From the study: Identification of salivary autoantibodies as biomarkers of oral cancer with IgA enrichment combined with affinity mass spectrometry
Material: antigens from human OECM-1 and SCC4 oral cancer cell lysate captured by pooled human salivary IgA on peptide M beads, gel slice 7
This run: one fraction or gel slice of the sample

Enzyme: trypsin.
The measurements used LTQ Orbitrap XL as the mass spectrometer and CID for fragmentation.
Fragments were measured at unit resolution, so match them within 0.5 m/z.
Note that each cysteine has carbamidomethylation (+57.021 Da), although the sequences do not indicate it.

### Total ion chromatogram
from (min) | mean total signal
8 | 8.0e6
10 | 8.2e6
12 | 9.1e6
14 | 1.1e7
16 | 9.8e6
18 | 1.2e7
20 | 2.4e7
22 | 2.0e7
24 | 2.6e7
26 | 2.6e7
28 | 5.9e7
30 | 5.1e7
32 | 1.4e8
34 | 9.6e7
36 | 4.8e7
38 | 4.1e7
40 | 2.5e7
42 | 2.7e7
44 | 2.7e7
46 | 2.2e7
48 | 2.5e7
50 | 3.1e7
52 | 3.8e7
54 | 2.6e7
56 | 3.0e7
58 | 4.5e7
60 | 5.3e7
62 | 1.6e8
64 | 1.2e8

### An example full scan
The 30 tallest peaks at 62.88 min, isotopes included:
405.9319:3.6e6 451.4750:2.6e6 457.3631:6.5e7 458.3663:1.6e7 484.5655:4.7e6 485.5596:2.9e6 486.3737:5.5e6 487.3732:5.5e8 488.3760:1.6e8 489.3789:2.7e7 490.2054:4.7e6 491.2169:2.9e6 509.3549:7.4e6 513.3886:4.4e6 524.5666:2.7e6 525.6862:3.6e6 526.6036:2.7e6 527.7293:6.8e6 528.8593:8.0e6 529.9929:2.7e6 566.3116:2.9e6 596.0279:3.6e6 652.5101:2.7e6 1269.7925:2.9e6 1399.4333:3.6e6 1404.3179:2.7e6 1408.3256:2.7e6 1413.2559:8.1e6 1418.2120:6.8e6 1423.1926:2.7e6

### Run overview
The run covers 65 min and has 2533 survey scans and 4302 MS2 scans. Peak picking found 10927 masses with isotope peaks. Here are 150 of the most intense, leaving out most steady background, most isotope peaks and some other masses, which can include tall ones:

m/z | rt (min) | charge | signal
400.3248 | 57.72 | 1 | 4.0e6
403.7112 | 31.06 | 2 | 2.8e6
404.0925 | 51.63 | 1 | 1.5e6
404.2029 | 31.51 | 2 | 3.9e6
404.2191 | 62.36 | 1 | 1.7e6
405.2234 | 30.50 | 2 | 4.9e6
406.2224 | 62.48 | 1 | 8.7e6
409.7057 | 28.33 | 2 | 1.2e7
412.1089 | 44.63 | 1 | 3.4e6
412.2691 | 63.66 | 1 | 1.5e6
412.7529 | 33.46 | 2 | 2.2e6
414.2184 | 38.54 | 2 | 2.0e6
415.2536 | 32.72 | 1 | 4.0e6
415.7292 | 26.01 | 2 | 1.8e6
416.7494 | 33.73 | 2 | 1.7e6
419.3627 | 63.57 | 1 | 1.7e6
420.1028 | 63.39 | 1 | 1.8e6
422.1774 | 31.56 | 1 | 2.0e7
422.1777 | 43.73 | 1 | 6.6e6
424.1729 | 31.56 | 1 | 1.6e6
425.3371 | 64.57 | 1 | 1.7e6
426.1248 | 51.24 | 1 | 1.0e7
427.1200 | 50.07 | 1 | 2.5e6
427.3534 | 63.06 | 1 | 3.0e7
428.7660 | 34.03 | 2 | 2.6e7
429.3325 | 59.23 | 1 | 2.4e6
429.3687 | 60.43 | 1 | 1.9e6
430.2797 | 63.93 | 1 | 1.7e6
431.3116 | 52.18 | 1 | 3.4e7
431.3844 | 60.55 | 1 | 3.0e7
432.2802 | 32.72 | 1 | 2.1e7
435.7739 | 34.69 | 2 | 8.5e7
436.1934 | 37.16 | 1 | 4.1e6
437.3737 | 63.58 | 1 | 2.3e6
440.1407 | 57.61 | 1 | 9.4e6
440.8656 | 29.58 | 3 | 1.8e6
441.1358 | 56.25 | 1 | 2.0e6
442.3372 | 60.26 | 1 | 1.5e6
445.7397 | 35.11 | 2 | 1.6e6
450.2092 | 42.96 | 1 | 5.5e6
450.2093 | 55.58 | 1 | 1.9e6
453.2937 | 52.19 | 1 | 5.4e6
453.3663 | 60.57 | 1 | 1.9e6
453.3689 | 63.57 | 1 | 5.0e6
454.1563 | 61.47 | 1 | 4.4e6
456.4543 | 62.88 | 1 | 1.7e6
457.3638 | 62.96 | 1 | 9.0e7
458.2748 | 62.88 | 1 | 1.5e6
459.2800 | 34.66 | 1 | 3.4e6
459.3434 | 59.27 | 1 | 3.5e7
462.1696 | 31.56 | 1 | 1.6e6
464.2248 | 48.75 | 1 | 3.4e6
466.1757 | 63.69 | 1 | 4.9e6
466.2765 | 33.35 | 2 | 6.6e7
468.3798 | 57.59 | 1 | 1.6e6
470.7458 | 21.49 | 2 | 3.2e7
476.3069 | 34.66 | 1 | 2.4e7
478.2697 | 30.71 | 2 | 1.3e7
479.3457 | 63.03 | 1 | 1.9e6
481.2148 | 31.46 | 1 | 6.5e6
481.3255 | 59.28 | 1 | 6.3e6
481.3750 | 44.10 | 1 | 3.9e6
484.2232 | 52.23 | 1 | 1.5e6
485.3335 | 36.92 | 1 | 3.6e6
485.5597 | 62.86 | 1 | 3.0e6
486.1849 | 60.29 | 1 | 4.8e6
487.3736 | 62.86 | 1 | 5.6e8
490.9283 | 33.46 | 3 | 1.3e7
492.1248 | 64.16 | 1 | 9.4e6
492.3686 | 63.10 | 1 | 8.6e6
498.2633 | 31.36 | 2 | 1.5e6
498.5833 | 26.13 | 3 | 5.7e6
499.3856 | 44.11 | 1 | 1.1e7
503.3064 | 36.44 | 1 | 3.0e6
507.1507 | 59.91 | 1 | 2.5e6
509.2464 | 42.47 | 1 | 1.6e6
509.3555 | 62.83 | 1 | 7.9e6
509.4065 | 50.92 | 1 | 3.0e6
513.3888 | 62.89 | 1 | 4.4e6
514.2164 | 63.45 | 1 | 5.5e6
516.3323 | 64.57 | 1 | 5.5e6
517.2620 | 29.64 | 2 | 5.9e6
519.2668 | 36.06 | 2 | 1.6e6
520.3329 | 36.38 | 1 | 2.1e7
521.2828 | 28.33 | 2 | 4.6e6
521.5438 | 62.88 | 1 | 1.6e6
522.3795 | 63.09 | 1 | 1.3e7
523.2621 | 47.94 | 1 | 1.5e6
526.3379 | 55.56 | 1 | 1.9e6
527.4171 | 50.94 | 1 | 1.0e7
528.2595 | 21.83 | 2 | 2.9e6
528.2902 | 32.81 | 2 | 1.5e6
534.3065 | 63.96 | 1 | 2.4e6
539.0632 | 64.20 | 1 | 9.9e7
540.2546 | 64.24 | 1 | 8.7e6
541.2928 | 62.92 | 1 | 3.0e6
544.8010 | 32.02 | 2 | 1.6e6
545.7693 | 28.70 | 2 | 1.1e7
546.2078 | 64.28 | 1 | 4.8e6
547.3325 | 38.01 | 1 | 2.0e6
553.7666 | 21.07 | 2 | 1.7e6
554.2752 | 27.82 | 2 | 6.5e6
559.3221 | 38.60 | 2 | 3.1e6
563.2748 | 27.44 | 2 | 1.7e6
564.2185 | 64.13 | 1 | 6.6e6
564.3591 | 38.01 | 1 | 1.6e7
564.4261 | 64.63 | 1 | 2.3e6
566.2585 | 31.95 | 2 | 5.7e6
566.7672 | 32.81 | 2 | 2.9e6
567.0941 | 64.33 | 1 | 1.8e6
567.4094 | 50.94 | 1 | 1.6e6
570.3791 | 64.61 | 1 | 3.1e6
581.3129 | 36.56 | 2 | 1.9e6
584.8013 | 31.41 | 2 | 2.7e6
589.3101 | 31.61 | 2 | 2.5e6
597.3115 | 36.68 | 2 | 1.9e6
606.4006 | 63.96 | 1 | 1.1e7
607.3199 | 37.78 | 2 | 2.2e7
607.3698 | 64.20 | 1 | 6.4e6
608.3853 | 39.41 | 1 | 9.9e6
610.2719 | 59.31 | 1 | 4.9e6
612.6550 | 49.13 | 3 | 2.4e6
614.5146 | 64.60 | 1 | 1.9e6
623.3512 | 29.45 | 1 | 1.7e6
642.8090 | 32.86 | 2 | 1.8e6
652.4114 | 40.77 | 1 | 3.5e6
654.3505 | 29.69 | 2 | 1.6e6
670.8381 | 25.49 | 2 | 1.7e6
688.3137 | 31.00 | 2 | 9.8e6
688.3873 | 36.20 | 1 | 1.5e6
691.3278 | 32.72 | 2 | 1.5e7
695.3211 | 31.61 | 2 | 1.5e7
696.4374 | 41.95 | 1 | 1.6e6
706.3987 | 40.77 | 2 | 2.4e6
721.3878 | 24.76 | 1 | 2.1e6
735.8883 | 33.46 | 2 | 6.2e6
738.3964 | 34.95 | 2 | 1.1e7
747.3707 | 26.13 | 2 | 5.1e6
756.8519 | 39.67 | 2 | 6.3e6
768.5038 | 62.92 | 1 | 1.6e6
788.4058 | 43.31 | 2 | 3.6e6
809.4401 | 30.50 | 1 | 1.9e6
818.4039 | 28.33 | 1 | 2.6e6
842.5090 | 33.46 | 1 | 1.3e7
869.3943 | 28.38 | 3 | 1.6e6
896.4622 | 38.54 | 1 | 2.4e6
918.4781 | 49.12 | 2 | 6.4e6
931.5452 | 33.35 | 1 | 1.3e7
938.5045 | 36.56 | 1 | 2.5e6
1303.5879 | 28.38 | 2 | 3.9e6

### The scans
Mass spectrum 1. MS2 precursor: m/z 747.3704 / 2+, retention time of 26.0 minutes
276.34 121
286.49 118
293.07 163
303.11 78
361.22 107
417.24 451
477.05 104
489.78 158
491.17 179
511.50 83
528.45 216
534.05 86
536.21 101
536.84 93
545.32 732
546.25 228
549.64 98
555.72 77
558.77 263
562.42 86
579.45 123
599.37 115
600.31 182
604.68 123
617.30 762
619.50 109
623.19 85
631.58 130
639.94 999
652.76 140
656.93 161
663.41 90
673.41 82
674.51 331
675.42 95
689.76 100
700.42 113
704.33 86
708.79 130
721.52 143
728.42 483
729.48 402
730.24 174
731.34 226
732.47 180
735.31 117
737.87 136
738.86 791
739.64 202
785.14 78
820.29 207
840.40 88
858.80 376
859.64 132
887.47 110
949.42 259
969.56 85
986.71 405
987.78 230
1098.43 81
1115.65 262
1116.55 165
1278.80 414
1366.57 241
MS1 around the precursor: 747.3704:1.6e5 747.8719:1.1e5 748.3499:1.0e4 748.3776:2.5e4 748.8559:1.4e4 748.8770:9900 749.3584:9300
Labelled peaks: 303.11: y2, 417.24: y3, 545.32: y4, 674.51: y5, 858.80: y7, 986.71: y8, 1115.65: y9, 1278.80: y10, 639.94: y10^2, 820.29: b7, 949.42: b8, 969.56: y8-NH3, 361.22: b3-H2O, 491.17: b4-NH3, 731.34: b6-H2O, 738.86: p-H2O^2, 546.25: y4+i, 675.42: y5+i, 859.64: y7+i, 987.78: y8+i, 1116.55: y9+i
Sequences that fit:
1) SQYEQLAEQNRK (prob. 99%)
Source protein: Keratin, type I cytoskeletal 10 (KRT10, P13645) (or a close relative), a common contaminant

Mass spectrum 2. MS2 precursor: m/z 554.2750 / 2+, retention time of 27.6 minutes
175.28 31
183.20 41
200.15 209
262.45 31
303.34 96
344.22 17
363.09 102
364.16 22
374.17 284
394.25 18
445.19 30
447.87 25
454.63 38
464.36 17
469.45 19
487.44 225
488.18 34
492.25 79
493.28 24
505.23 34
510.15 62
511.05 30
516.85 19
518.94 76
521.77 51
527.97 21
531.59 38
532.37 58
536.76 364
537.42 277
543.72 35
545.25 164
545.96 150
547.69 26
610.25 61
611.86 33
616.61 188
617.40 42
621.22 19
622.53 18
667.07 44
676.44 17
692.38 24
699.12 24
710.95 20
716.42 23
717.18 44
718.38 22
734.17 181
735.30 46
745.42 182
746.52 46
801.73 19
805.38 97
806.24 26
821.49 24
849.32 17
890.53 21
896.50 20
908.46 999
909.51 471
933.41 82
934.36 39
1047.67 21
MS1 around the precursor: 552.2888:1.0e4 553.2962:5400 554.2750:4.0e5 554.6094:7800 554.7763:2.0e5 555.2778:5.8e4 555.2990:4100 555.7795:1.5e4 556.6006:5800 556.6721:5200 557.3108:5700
Labelled peaks: 175.28: y1, 303.34: y2, 374.17: y3, 487.44: y4, 616.61: y5, 745.42: y6, 908.46: y7, 518.94: y8^2, 200.15: b2, 363.09: b3, 492.25: b4, 621.22: b5, 734.17: b6, 805.38: b7, 933.41: b8, 890.53: y7-H2O, 183.20: b2-NH3, 716.42: b6-H2O, 717.18: b6-NH3, 545.25: p-H2O^2, 364.16: b3+i, 493.28: b4+i, 735.30: b6+i, 746.52: y6+i, 806.24: b7+i, 909.51: y7+i, 934.36: b8+i
Sequences that fit:
1) AQYEEIAQR (prob. 99%)
Source protein: Keratin, type II cytoskeletal 2 epidermal (KRT2, P35908) (or a close relative), a common contaminant

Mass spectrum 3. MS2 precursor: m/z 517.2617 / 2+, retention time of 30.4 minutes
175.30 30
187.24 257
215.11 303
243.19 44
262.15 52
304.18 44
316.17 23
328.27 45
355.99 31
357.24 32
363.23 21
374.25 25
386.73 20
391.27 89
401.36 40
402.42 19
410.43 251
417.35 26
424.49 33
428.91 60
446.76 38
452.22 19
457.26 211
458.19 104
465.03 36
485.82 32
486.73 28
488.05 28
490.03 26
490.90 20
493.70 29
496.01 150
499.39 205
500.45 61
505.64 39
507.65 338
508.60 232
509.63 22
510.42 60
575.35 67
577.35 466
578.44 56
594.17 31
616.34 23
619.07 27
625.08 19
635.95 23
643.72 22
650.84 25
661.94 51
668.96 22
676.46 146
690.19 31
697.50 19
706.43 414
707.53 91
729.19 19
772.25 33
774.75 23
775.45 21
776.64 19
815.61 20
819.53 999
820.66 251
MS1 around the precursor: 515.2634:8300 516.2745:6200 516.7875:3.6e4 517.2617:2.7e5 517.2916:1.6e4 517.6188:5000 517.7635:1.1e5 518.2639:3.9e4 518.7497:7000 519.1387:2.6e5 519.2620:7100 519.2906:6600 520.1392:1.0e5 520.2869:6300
Labelled peaks: 175.30: y1, 262.15: y2, 391.27: y3, 577.35: y5, 706.43: y6, 819.53: y7, 410.43: y7^2, 215.11: b2, 328.27: b3, 457.26: b4, 374.25: y3-NH3, 187.24: a2, 578.44: y5+i, 707.53: y6+i, 820.66: y7+i
Sequences that fit:
1) TLLEGEESR (prob. 99%)
Source protein: Keratin, type II cytoskeletal 1 (KRT1, P04264) (or a close relative), a common contaminant

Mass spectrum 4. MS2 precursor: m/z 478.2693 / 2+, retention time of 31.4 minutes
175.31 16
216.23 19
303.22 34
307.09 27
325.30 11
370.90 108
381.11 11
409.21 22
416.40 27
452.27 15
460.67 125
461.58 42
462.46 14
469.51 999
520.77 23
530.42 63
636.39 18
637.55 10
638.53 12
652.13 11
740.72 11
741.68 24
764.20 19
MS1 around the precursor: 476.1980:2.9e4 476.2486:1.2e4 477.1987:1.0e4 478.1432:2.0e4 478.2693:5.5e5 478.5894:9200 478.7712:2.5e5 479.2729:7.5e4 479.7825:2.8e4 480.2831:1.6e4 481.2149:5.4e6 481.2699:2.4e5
Labelled peaks: 303.22: y2, 416.40: y3, 530.42: y4, 370.90: y6^2, 216.23: b2, 409.21: b4-NH3, 469.51: p-H2O^2
Sequences that fit:
1) QSPINLQR (prob. 99%)
Source protein: Carbonic anhydrase 6 (CA6, P23280)

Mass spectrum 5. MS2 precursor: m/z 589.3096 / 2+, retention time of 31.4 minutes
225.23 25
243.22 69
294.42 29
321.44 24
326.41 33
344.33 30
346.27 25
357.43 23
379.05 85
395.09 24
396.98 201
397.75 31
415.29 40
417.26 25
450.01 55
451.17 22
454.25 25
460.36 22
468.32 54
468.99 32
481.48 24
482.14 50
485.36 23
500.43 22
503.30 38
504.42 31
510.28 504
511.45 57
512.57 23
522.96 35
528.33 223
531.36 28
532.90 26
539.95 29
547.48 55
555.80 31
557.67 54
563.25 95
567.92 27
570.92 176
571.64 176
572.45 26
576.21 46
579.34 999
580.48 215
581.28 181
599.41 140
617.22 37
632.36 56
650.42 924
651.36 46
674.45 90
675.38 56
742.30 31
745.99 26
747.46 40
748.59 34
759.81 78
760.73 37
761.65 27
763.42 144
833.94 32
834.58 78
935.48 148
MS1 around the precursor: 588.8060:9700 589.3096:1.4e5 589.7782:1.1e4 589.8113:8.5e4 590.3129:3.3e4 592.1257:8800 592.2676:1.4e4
Labelled peaks: 579.34: y5, 650.42: y6, 763.42: y7, 834.58: y8, 935.48: y9, 243.22: b2, 344.33: b3, 415.29: b4, 528.33: b5, 599.41: b6, 632.36: y6-H2O, 225.23: b2-H2O, 510.28: b5-H2O, 511.45: b5-H2O+i, 651.36: y6+i
Sequences that fit:
1) EITALAPSTM(+15.99)K (prob. 99%)
Source protein: Actin, cytoplasmic 2 (ACTG1, P63261) (or a close relative)

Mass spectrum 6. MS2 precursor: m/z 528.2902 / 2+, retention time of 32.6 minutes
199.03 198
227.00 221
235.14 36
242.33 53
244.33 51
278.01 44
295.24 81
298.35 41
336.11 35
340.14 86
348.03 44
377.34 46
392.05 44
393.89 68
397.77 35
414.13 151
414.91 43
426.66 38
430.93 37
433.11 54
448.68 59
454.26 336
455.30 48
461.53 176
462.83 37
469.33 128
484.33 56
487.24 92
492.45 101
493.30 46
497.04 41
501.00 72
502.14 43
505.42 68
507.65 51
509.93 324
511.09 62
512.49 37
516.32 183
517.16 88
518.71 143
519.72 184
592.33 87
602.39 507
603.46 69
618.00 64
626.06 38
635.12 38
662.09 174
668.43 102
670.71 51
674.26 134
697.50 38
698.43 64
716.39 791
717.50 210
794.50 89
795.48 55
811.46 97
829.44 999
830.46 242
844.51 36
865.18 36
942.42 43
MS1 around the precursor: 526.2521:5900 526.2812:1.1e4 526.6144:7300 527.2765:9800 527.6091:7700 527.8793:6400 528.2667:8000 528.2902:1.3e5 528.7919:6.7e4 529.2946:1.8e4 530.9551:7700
Labelled peaks: 377.34: y3, 602.39: y5, 716.39: y6, 829.44: y7, 942.42: y8, 227.00: b2, 340.14: b3, 454.26: b4, 794.50: b7, 487.24: y4-H2O, 698.43: y6-H2O, 811.46: y7-H2O, 199.03: a2, 455.30: b4+i, 603.46: y5+i, 717.50: y6+i, 795.48: b7+i, 830.46: y7+i
Sequences that fit:
1) ILLNPQDKD (prob. 99%)
Source protein: Polymeric immunoglobulin receptor (PIGR, P01833)

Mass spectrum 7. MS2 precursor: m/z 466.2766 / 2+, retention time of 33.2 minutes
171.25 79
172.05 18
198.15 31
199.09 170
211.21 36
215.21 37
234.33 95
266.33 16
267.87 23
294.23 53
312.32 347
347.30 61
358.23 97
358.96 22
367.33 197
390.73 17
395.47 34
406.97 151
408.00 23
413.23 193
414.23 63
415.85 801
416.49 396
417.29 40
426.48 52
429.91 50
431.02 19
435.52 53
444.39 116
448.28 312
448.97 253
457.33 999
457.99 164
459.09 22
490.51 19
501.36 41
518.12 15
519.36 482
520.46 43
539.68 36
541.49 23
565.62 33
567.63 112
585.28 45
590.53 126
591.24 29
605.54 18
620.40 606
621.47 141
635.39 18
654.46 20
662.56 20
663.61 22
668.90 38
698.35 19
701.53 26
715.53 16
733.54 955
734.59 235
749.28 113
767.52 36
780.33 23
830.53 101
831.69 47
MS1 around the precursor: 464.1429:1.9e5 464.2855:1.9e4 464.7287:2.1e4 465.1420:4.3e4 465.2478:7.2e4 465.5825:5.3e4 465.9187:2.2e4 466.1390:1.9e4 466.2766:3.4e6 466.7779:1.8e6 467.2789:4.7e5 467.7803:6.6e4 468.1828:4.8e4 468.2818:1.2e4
Labelled peaks: 234.33: y2, 347.30: y3, 448.28: y4, 519.36: y5, 620.40: y6, 733.54: y7, 367.33: y7^2, 830.53: y8, 415.85: y8^2, 199.09: b2, 312.32: b3, 413.23: b4, 585.28: b6, 501.36: y5-H2O, 358.23: y7-H2O^2, 406.97: y8-H2O^2, 294.23: b3-H2O, 767.52: b8-H2O, 171.25: a2, 457.33: p-H2O^2, 414.23: b4+i, 520.46: y5+i, 621.47: y6+i, 734.59: y7+i, 831.69: y8+i
Sequences that fit:
1) TPLTATLSK (prob. 99%)
Source protein: Immunoglobulin heavy constant alpha 1 (IGHA1, P01876)

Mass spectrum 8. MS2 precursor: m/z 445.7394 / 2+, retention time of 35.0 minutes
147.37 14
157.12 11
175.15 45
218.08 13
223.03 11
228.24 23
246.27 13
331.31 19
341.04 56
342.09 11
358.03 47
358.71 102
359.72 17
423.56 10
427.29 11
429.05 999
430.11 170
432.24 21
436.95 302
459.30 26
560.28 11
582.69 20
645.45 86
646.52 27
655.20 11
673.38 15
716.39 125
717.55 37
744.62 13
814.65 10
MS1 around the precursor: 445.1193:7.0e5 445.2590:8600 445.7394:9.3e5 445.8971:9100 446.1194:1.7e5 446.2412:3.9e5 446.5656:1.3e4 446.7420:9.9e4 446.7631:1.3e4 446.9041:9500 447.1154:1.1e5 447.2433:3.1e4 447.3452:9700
Labelled peaks: 331.31: y3, 459.30: y4, 645.45: y5, 716.39: y6, 358.71: y6^2, 175.15: b2, 432.24: b4, 560.28: b5, 673.38: b6, 228.24: b3-H2O, 436.95: p-H2O^2, 646.52: y5+i, 717.55: y6+i
Sequences that fit:
1) SSAWQLAK (prob. 99%)
Source protein: BPI fold-containing family A member 2 (BPIFA2, Q96DR5)

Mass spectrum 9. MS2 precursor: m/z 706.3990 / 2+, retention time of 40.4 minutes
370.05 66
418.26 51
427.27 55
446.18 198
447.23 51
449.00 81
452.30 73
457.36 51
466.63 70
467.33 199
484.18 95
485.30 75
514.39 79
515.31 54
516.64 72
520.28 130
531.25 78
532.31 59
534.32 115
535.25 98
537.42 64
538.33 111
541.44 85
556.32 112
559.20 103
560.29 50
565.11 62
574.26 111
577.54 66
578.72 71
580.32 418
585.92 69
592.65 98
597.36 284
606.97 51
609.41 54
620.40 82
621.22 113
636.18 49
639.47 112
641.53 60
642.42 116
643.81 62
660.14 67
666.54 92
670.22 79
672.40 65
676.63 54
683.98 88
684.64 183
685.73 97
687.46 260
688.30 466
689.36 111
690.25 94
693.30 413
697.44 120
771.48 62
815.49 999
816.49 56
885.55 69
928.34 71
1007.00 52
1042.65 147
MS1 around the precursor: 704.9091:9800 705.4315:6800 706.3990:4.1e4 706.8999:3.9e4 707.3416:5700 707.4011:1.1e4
Labelled peaks: 447.23: y5, 534.32: y6, 815.49: y9, 1042.65: y11, 585.92: y12^2, 642.42: y13^2, 484.18: b5, 597.36: b6, 467.33: b5-NH3, 580.32: b6-NH3, 697.44: p-H2O^2, 816.49: y9+i
Sequences that fit:
1) GALQNIIPASTGAAK (prob. 99%)
Source protein: Glyceraldehyde-3-phosphate dehydrogenase (GAPDH, P04406)

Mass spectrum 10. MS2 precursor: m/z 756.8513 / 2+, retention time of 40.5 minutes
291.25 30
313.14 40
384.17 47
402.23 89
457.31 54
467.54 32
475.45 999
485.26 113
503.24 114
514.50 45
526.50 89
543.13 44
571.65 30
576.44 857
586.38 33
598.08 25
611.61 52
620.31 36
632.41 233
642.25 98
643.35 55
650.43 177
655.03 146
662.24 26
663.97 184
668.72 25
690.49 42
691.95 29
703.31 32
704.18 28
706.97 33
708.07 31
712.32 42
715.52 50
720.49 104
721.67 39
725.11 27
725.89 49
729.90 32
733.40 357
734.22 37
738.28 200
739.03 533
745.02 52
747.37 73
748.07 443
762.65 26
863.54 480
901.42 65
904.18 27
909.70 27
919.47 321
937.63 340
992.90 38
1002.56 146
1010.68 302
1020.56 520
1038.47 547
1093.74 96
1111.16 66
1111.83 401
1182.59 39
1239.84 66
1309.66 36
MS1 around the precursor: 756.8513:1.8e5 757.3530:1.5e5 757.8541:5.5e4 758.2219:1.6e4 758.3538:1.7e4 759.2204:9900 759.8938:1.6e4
Labelled peaks: 291.25: y3, 475.45: y5, 576.44: y6, 762.65: y7, 863.54: y8, 1010.68: y9, 1111.83: y10, 1182.59: y11, 1239.84: y12, 663.97: y13^2, 402.23: b5, 503.24: b6, 650.43: b7, 937.63: b9, 1038.47: b10, 457.31: y5-H2O, 1093.74: y10-H2O, 655.03: y13-H2O^2, 313.14: b4-H2O, 384.17: b5-H2O, 485.26: b6-H2O, 632.41: b7-H2O, 733.40: b8-H2O, 919.47: b9-H2O, 1020.56: b10-H2O, 748.07: p-H2O^2, 734.22: b8-H2O+i
Sequences that fit:
1) DASGATFTWTPSSGK (prob. 99%)
Source protein: Immunoglobulin heavy constant alpha 2 (IGHA2, P01877) (or a close relative)

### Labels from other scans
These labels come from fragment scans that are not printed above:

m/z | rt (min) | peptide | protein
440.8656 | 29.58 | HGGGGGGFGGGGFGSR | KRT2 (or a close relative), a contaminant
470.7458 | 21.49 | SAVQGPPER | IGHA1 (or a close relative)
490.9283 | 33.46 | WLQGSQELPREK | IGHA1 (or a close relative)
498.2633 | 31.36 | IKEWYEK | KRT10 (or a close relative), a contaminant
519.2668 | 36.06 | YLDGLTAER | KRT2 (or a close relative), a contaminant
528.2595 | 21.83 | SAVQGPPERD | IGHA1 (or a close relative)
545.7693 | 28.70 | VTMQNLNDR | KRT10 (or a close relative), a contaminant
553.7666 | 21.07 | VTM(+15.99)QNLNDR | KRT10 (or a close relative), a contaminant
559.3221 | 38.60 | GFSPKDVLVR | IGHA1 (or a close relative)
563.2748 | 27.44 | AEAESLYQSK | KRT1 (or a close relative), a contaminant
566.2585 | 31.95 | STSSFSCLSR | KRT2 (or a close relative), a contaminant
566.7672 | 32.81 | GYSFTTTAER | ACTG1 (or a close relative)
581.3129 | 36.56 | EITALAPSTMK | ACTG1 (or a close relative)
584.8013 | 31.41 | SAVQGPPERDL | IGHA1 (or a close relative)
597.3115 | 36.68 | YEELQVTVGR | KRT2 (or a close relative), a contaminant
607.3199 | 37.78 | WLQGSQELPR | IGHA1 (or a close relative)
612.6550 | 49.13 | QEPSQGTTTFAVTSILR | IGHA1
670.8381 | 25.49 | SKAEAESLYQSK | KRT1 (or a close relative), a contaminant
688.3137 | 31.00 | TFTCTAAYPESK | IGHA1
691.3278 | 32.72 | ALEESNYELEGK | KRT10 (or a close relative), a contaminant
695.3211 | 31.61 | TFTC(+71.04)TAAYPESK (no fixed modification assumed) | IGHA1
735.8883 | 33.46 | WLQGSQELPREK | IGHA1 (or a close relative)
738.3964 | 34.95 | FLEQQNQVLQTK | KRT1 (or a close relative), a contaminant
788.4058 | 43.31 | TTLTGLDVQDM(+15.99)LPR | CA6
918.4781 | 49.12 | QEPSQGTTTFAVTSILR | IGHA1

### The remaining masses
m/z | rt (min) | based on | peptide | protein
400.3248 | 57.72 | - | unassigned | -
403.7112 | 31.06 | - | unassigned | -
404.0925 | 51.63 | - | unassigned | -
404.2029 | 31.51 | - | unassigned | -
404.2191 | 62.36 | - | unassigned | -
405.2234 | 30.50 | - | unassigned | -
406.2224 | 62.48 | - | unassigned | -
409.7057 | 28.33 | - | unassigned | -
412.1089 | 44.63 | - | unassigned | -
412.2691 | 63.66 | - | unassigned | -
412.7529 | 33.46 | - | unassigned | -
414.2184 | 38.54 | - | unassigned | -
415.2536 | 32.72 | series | probably a PEG-type polymer or detergent, in a series 44.026 Da apart in neutral mass | -
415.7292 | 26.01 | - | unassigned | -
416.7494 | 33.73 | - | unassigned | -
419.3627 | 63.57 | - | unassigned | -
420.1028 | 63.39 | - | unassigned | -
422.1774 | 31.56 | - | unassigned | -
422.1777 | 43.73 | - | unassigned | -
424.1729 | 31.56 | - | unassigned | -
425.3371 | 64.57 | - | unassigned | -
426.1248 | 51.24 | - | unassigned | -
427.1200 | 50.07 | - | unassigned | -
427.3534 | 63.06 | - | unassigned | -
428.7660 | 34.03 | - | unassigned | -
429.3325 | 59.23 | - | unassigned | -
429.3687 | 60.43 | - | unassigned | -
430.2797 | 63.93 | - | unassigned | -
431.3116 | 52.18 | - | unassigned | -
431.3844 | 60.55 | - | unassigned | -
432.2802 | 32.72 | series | probably a PEG-type polymer or detergent, in a series 44.026 Da apart in neutral mass | -
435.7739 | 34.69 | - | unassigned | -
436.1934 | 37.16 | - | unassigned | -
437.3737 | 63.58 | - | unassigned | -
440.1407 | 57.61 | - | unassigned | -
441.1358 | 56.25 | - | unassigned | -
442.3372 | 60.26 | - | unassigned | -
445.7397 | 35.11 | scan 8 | SSAWQLAK | BPIFA2
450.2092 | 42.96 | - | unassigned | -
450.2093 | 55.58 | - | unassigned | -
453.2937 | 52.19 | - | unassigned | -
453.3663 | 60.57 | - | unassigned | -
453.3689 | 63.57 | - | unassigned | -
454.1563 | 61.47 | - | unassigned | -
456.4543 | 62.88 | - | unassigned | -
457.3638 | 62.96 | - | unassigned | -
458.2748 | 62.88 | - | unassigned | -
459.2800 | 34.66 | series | probably a PEG-type polymer or detergent, in a series 44.026 Da apart in neutral mass | -
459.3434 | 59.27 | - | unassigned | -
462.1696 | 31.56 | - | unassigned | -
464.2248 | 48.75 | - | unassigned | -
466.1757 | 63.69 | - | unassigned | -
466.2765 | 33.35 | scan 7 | TPLTATLSK | IGHA1
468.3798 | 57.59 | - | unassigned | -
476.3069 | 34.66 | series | probably a PEG-type polymer or detergent, in a series 44.026 Da apart in neutral mass | -
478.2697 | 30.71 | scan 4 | QSPINLQR | CA6
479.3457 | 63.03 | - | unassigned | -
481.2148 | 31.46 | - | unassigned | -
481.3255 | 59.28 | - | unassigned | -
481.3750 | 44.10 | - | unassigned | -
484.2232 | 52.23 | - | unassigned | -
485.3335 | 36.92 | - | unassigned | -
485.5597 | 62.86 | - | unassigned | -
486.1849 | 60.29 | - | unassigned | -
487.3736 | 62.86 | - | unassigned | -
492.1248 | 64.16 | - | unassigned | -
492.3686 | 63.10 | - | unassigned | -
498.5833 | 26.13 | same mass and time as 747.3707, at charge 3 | SQYEQLAEQNRK | KRT10 (or a close relative), a contaminant
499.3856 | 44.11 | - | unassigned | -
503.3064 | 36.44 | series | probably a PEG-type polymer or detergent, in a series 44.026 Da apart in neutral mass | -
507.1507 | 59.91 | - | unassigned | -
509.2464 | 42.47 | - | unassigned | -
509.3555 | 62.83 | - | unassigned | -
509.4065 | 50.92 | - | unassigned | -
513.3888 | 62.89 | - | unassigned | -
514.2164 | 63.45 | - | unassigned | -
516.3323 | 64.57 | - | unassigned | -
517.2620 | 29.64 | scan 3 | TLLEGEESR | KRT1 (or a close relative), a contaminant
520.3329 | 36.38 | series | probably a PEG-type polymer or detergent, in a series 44.026 Da apart in neutral mass | -
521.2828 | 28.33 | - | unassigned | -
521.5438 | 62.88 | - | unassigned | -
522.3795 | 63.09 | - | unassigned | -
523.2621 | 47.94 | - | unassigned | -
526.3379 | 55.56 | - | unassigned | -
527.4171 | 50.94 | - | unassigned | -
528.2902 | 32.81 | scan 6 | ILLNPQDKD | PIGR
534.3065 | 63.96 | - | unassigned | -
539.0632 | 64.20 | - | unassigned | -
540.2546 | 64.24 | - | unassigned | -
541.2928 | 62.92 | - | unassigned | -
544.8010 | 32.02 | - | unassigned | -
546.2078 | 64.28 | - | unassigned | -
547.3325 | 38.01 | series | probably a PEG-type polymer or detergent, in a series 44.026 Da apart in neutral mass | -
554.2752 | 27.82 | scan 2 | AQYEEIAQR | KRT2 (or a close relative), a contaminant
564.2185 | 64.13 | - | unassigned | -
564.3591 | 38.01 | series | probably a PEG-type polymer or detergent, in a series 44.026 Da apart in neutral mass | -
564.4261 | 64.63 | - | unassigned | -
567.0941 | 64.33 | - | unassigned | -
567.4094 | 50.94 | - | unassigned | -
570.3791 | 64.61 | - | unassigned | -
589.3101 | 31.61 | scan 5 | EITALAPSTM(+15.99)K | ACTG1 (or a close relative)
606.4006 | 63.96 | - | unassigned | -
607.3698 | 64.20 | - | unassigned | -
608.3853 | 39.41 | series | probably a PEG-type polymer or detergent, in a series 44.026 Da apart in neutral mass | -
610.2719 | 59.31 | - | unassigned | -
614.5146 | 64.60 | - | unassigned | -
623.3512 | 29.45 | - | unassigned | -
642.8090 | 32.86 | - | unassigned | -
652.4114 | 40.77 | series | probably a PEG-type polymer or detergent, in a series 44.026 Da apart in neutral mass | -
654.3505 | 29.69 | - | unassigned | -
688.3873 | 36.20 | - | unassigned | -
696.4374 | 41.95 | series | probably a PEG-type polymer or detergent, in a series 44.026 Da apart in neutral mass | -
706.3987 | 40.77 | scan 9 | GALQNIIPASTGAAK | GAPDH
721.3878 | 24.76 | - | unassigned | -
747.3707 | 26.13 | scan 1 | SQYEQLAEQNRK | KRT10 (or a close relative), a contaminant
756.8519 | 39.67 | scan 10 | DASGATFTWTPSSGK | IGHA2 (or a close relative)
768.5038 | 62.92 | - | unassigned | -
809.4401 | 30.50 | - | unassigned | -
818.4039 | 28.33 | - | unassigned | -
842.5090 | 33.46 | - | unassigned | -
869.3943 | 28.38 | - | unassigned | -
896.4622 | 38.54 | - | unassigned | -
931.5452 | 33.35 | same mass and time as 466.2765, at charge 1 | TPLTATLSK | IGHA1
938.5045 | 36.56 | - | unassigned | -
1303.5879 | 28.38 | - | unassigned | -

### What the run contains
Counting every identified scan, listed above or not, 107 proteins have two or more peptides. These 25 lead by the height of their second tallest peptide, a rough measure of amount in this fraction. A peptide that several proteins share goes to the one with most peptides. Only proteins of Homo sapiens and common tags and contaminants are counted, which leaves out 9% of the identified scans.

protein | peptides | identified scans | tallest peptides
Trypsin (P00761, Sus scrofa), a common contaminant | 6 | 64 | 1.1e8 4.7e7 9.7e5
Immunoglobulin heavy constant alpha 1 (IGHA1, P01876) | 22 | 217 | 6.6e7 3.2e7 2.2e7
Keratin, type I cytoskeletal 10 (KRT10, P13645), a common contaminant | 28 | 110 | 1.5e7 1.1e7 5.1e6
Keratin, type II cytoskeletal 1 (KRT1, P04264), a common contaminant | 33 | 113 | 1.1e7 6.7e6 5.9e6
Keratin, type II cytoskeletal 2 epidermal (KRT2, P35908), a common contaminant | 24 | 85 | 6.5e6 5.7e6 4.9e6
Carbonic anhydrase 6 (CA6, P23280) | 6 | 25 | 1.3e7 3.6e6 1.3e6
Actin, cytoplasmic 2 (ACTG1, P63261) (or a close relative) | 21 | 84 | 3.7e6 2.9e6 2.5e6
Polymeric immunoglobulin receptor (PIGR, P01833) | 34 | 102 | 1.6e6 1.5e6 1.2e6
Keratin, type I cytoskeletal 9 (KRT9, P35527), a common contaminant | 11 | 28 | 1.4e6 1.1e6 7.3e5
BPI fold-containing family A member 2 (BPIFA2, Q96DR5) | 8 | 15 | 1.6e6 9.3e5 2.2e5
Fructose-bisphosphate aldolase A (ALDOA, P04075) | 12 | 26 | 8.8e5 8.3e5 4.7e5
Glyceraldehyde-3-phosphate dehydrogenase (GAPDH, P04406) | 9 | 31 | 2.4e6 8.0e5 2.6e5
Immunoglobulin heavy constant alpha 2 (IGHA2, P01877) (or a close relative) | 7 | 22 | 6.3e6 6.4e5 1.6e5
Keratin, type II cytoskeletal 5 (KRT5, P13647), a common contaminant | 13 | 19 | 6.5e5 4.8e5 2.9e5
Alpha-S2-casein (CSN1S2, P02663, Bos taurus), a common contaminant | 5 | 6 | 6.2e5 4.5e5 1.5e5
Heterogeneous nuclear ribonucleoproteins A2/B1 (HNRNPA2B1, P22626) | 7 | 13 | 4.6e5 4.1e5 1.7e5
Annexin A2 (ANXA2, P07355) | 11 | 19 | 6.1e5 3.5e5 2.9e5
BPI fold-containing family B member 1 (BPIFB1, Q8TDL5) | 8 | 16 | 4.1e5 3.3e5 1.9e5
Immunoglobulin alpha-2 heavy chain (P0DOX2) | 3 | 6 | 8.7e5 3.2e5 1.5e5
6-phosphogluconate dehydrogenase, decarboxylating (PGD, P52209) | 8 | 14 | 2.7e5 2.3e5 1.9e5
Keratin, type I cytoskeletal 14 (KRT14, P02533), a common contaminant | 9 | 17 | 3.1e5 2.2e5 2.0e5
BPI fold-containing family B member 2 (BPIFB2, Q8N4F0) | 8 | 19 | 2.4e5 2.1e5 1.7e5
Macrophage-capping protein (CAPG, P40121) | 7 | 14 | 3.3e5 2.1e5 1.6e5
Complement C3 (C3, P01024) | 13 | 22 | 7.4e5 1.9e5 1.8e5
Keratinocyte proline-rich protein (KPRP, Q5T749), a common contaminant | 4 | 8 | 3.7e5 1.9e5 1.8e5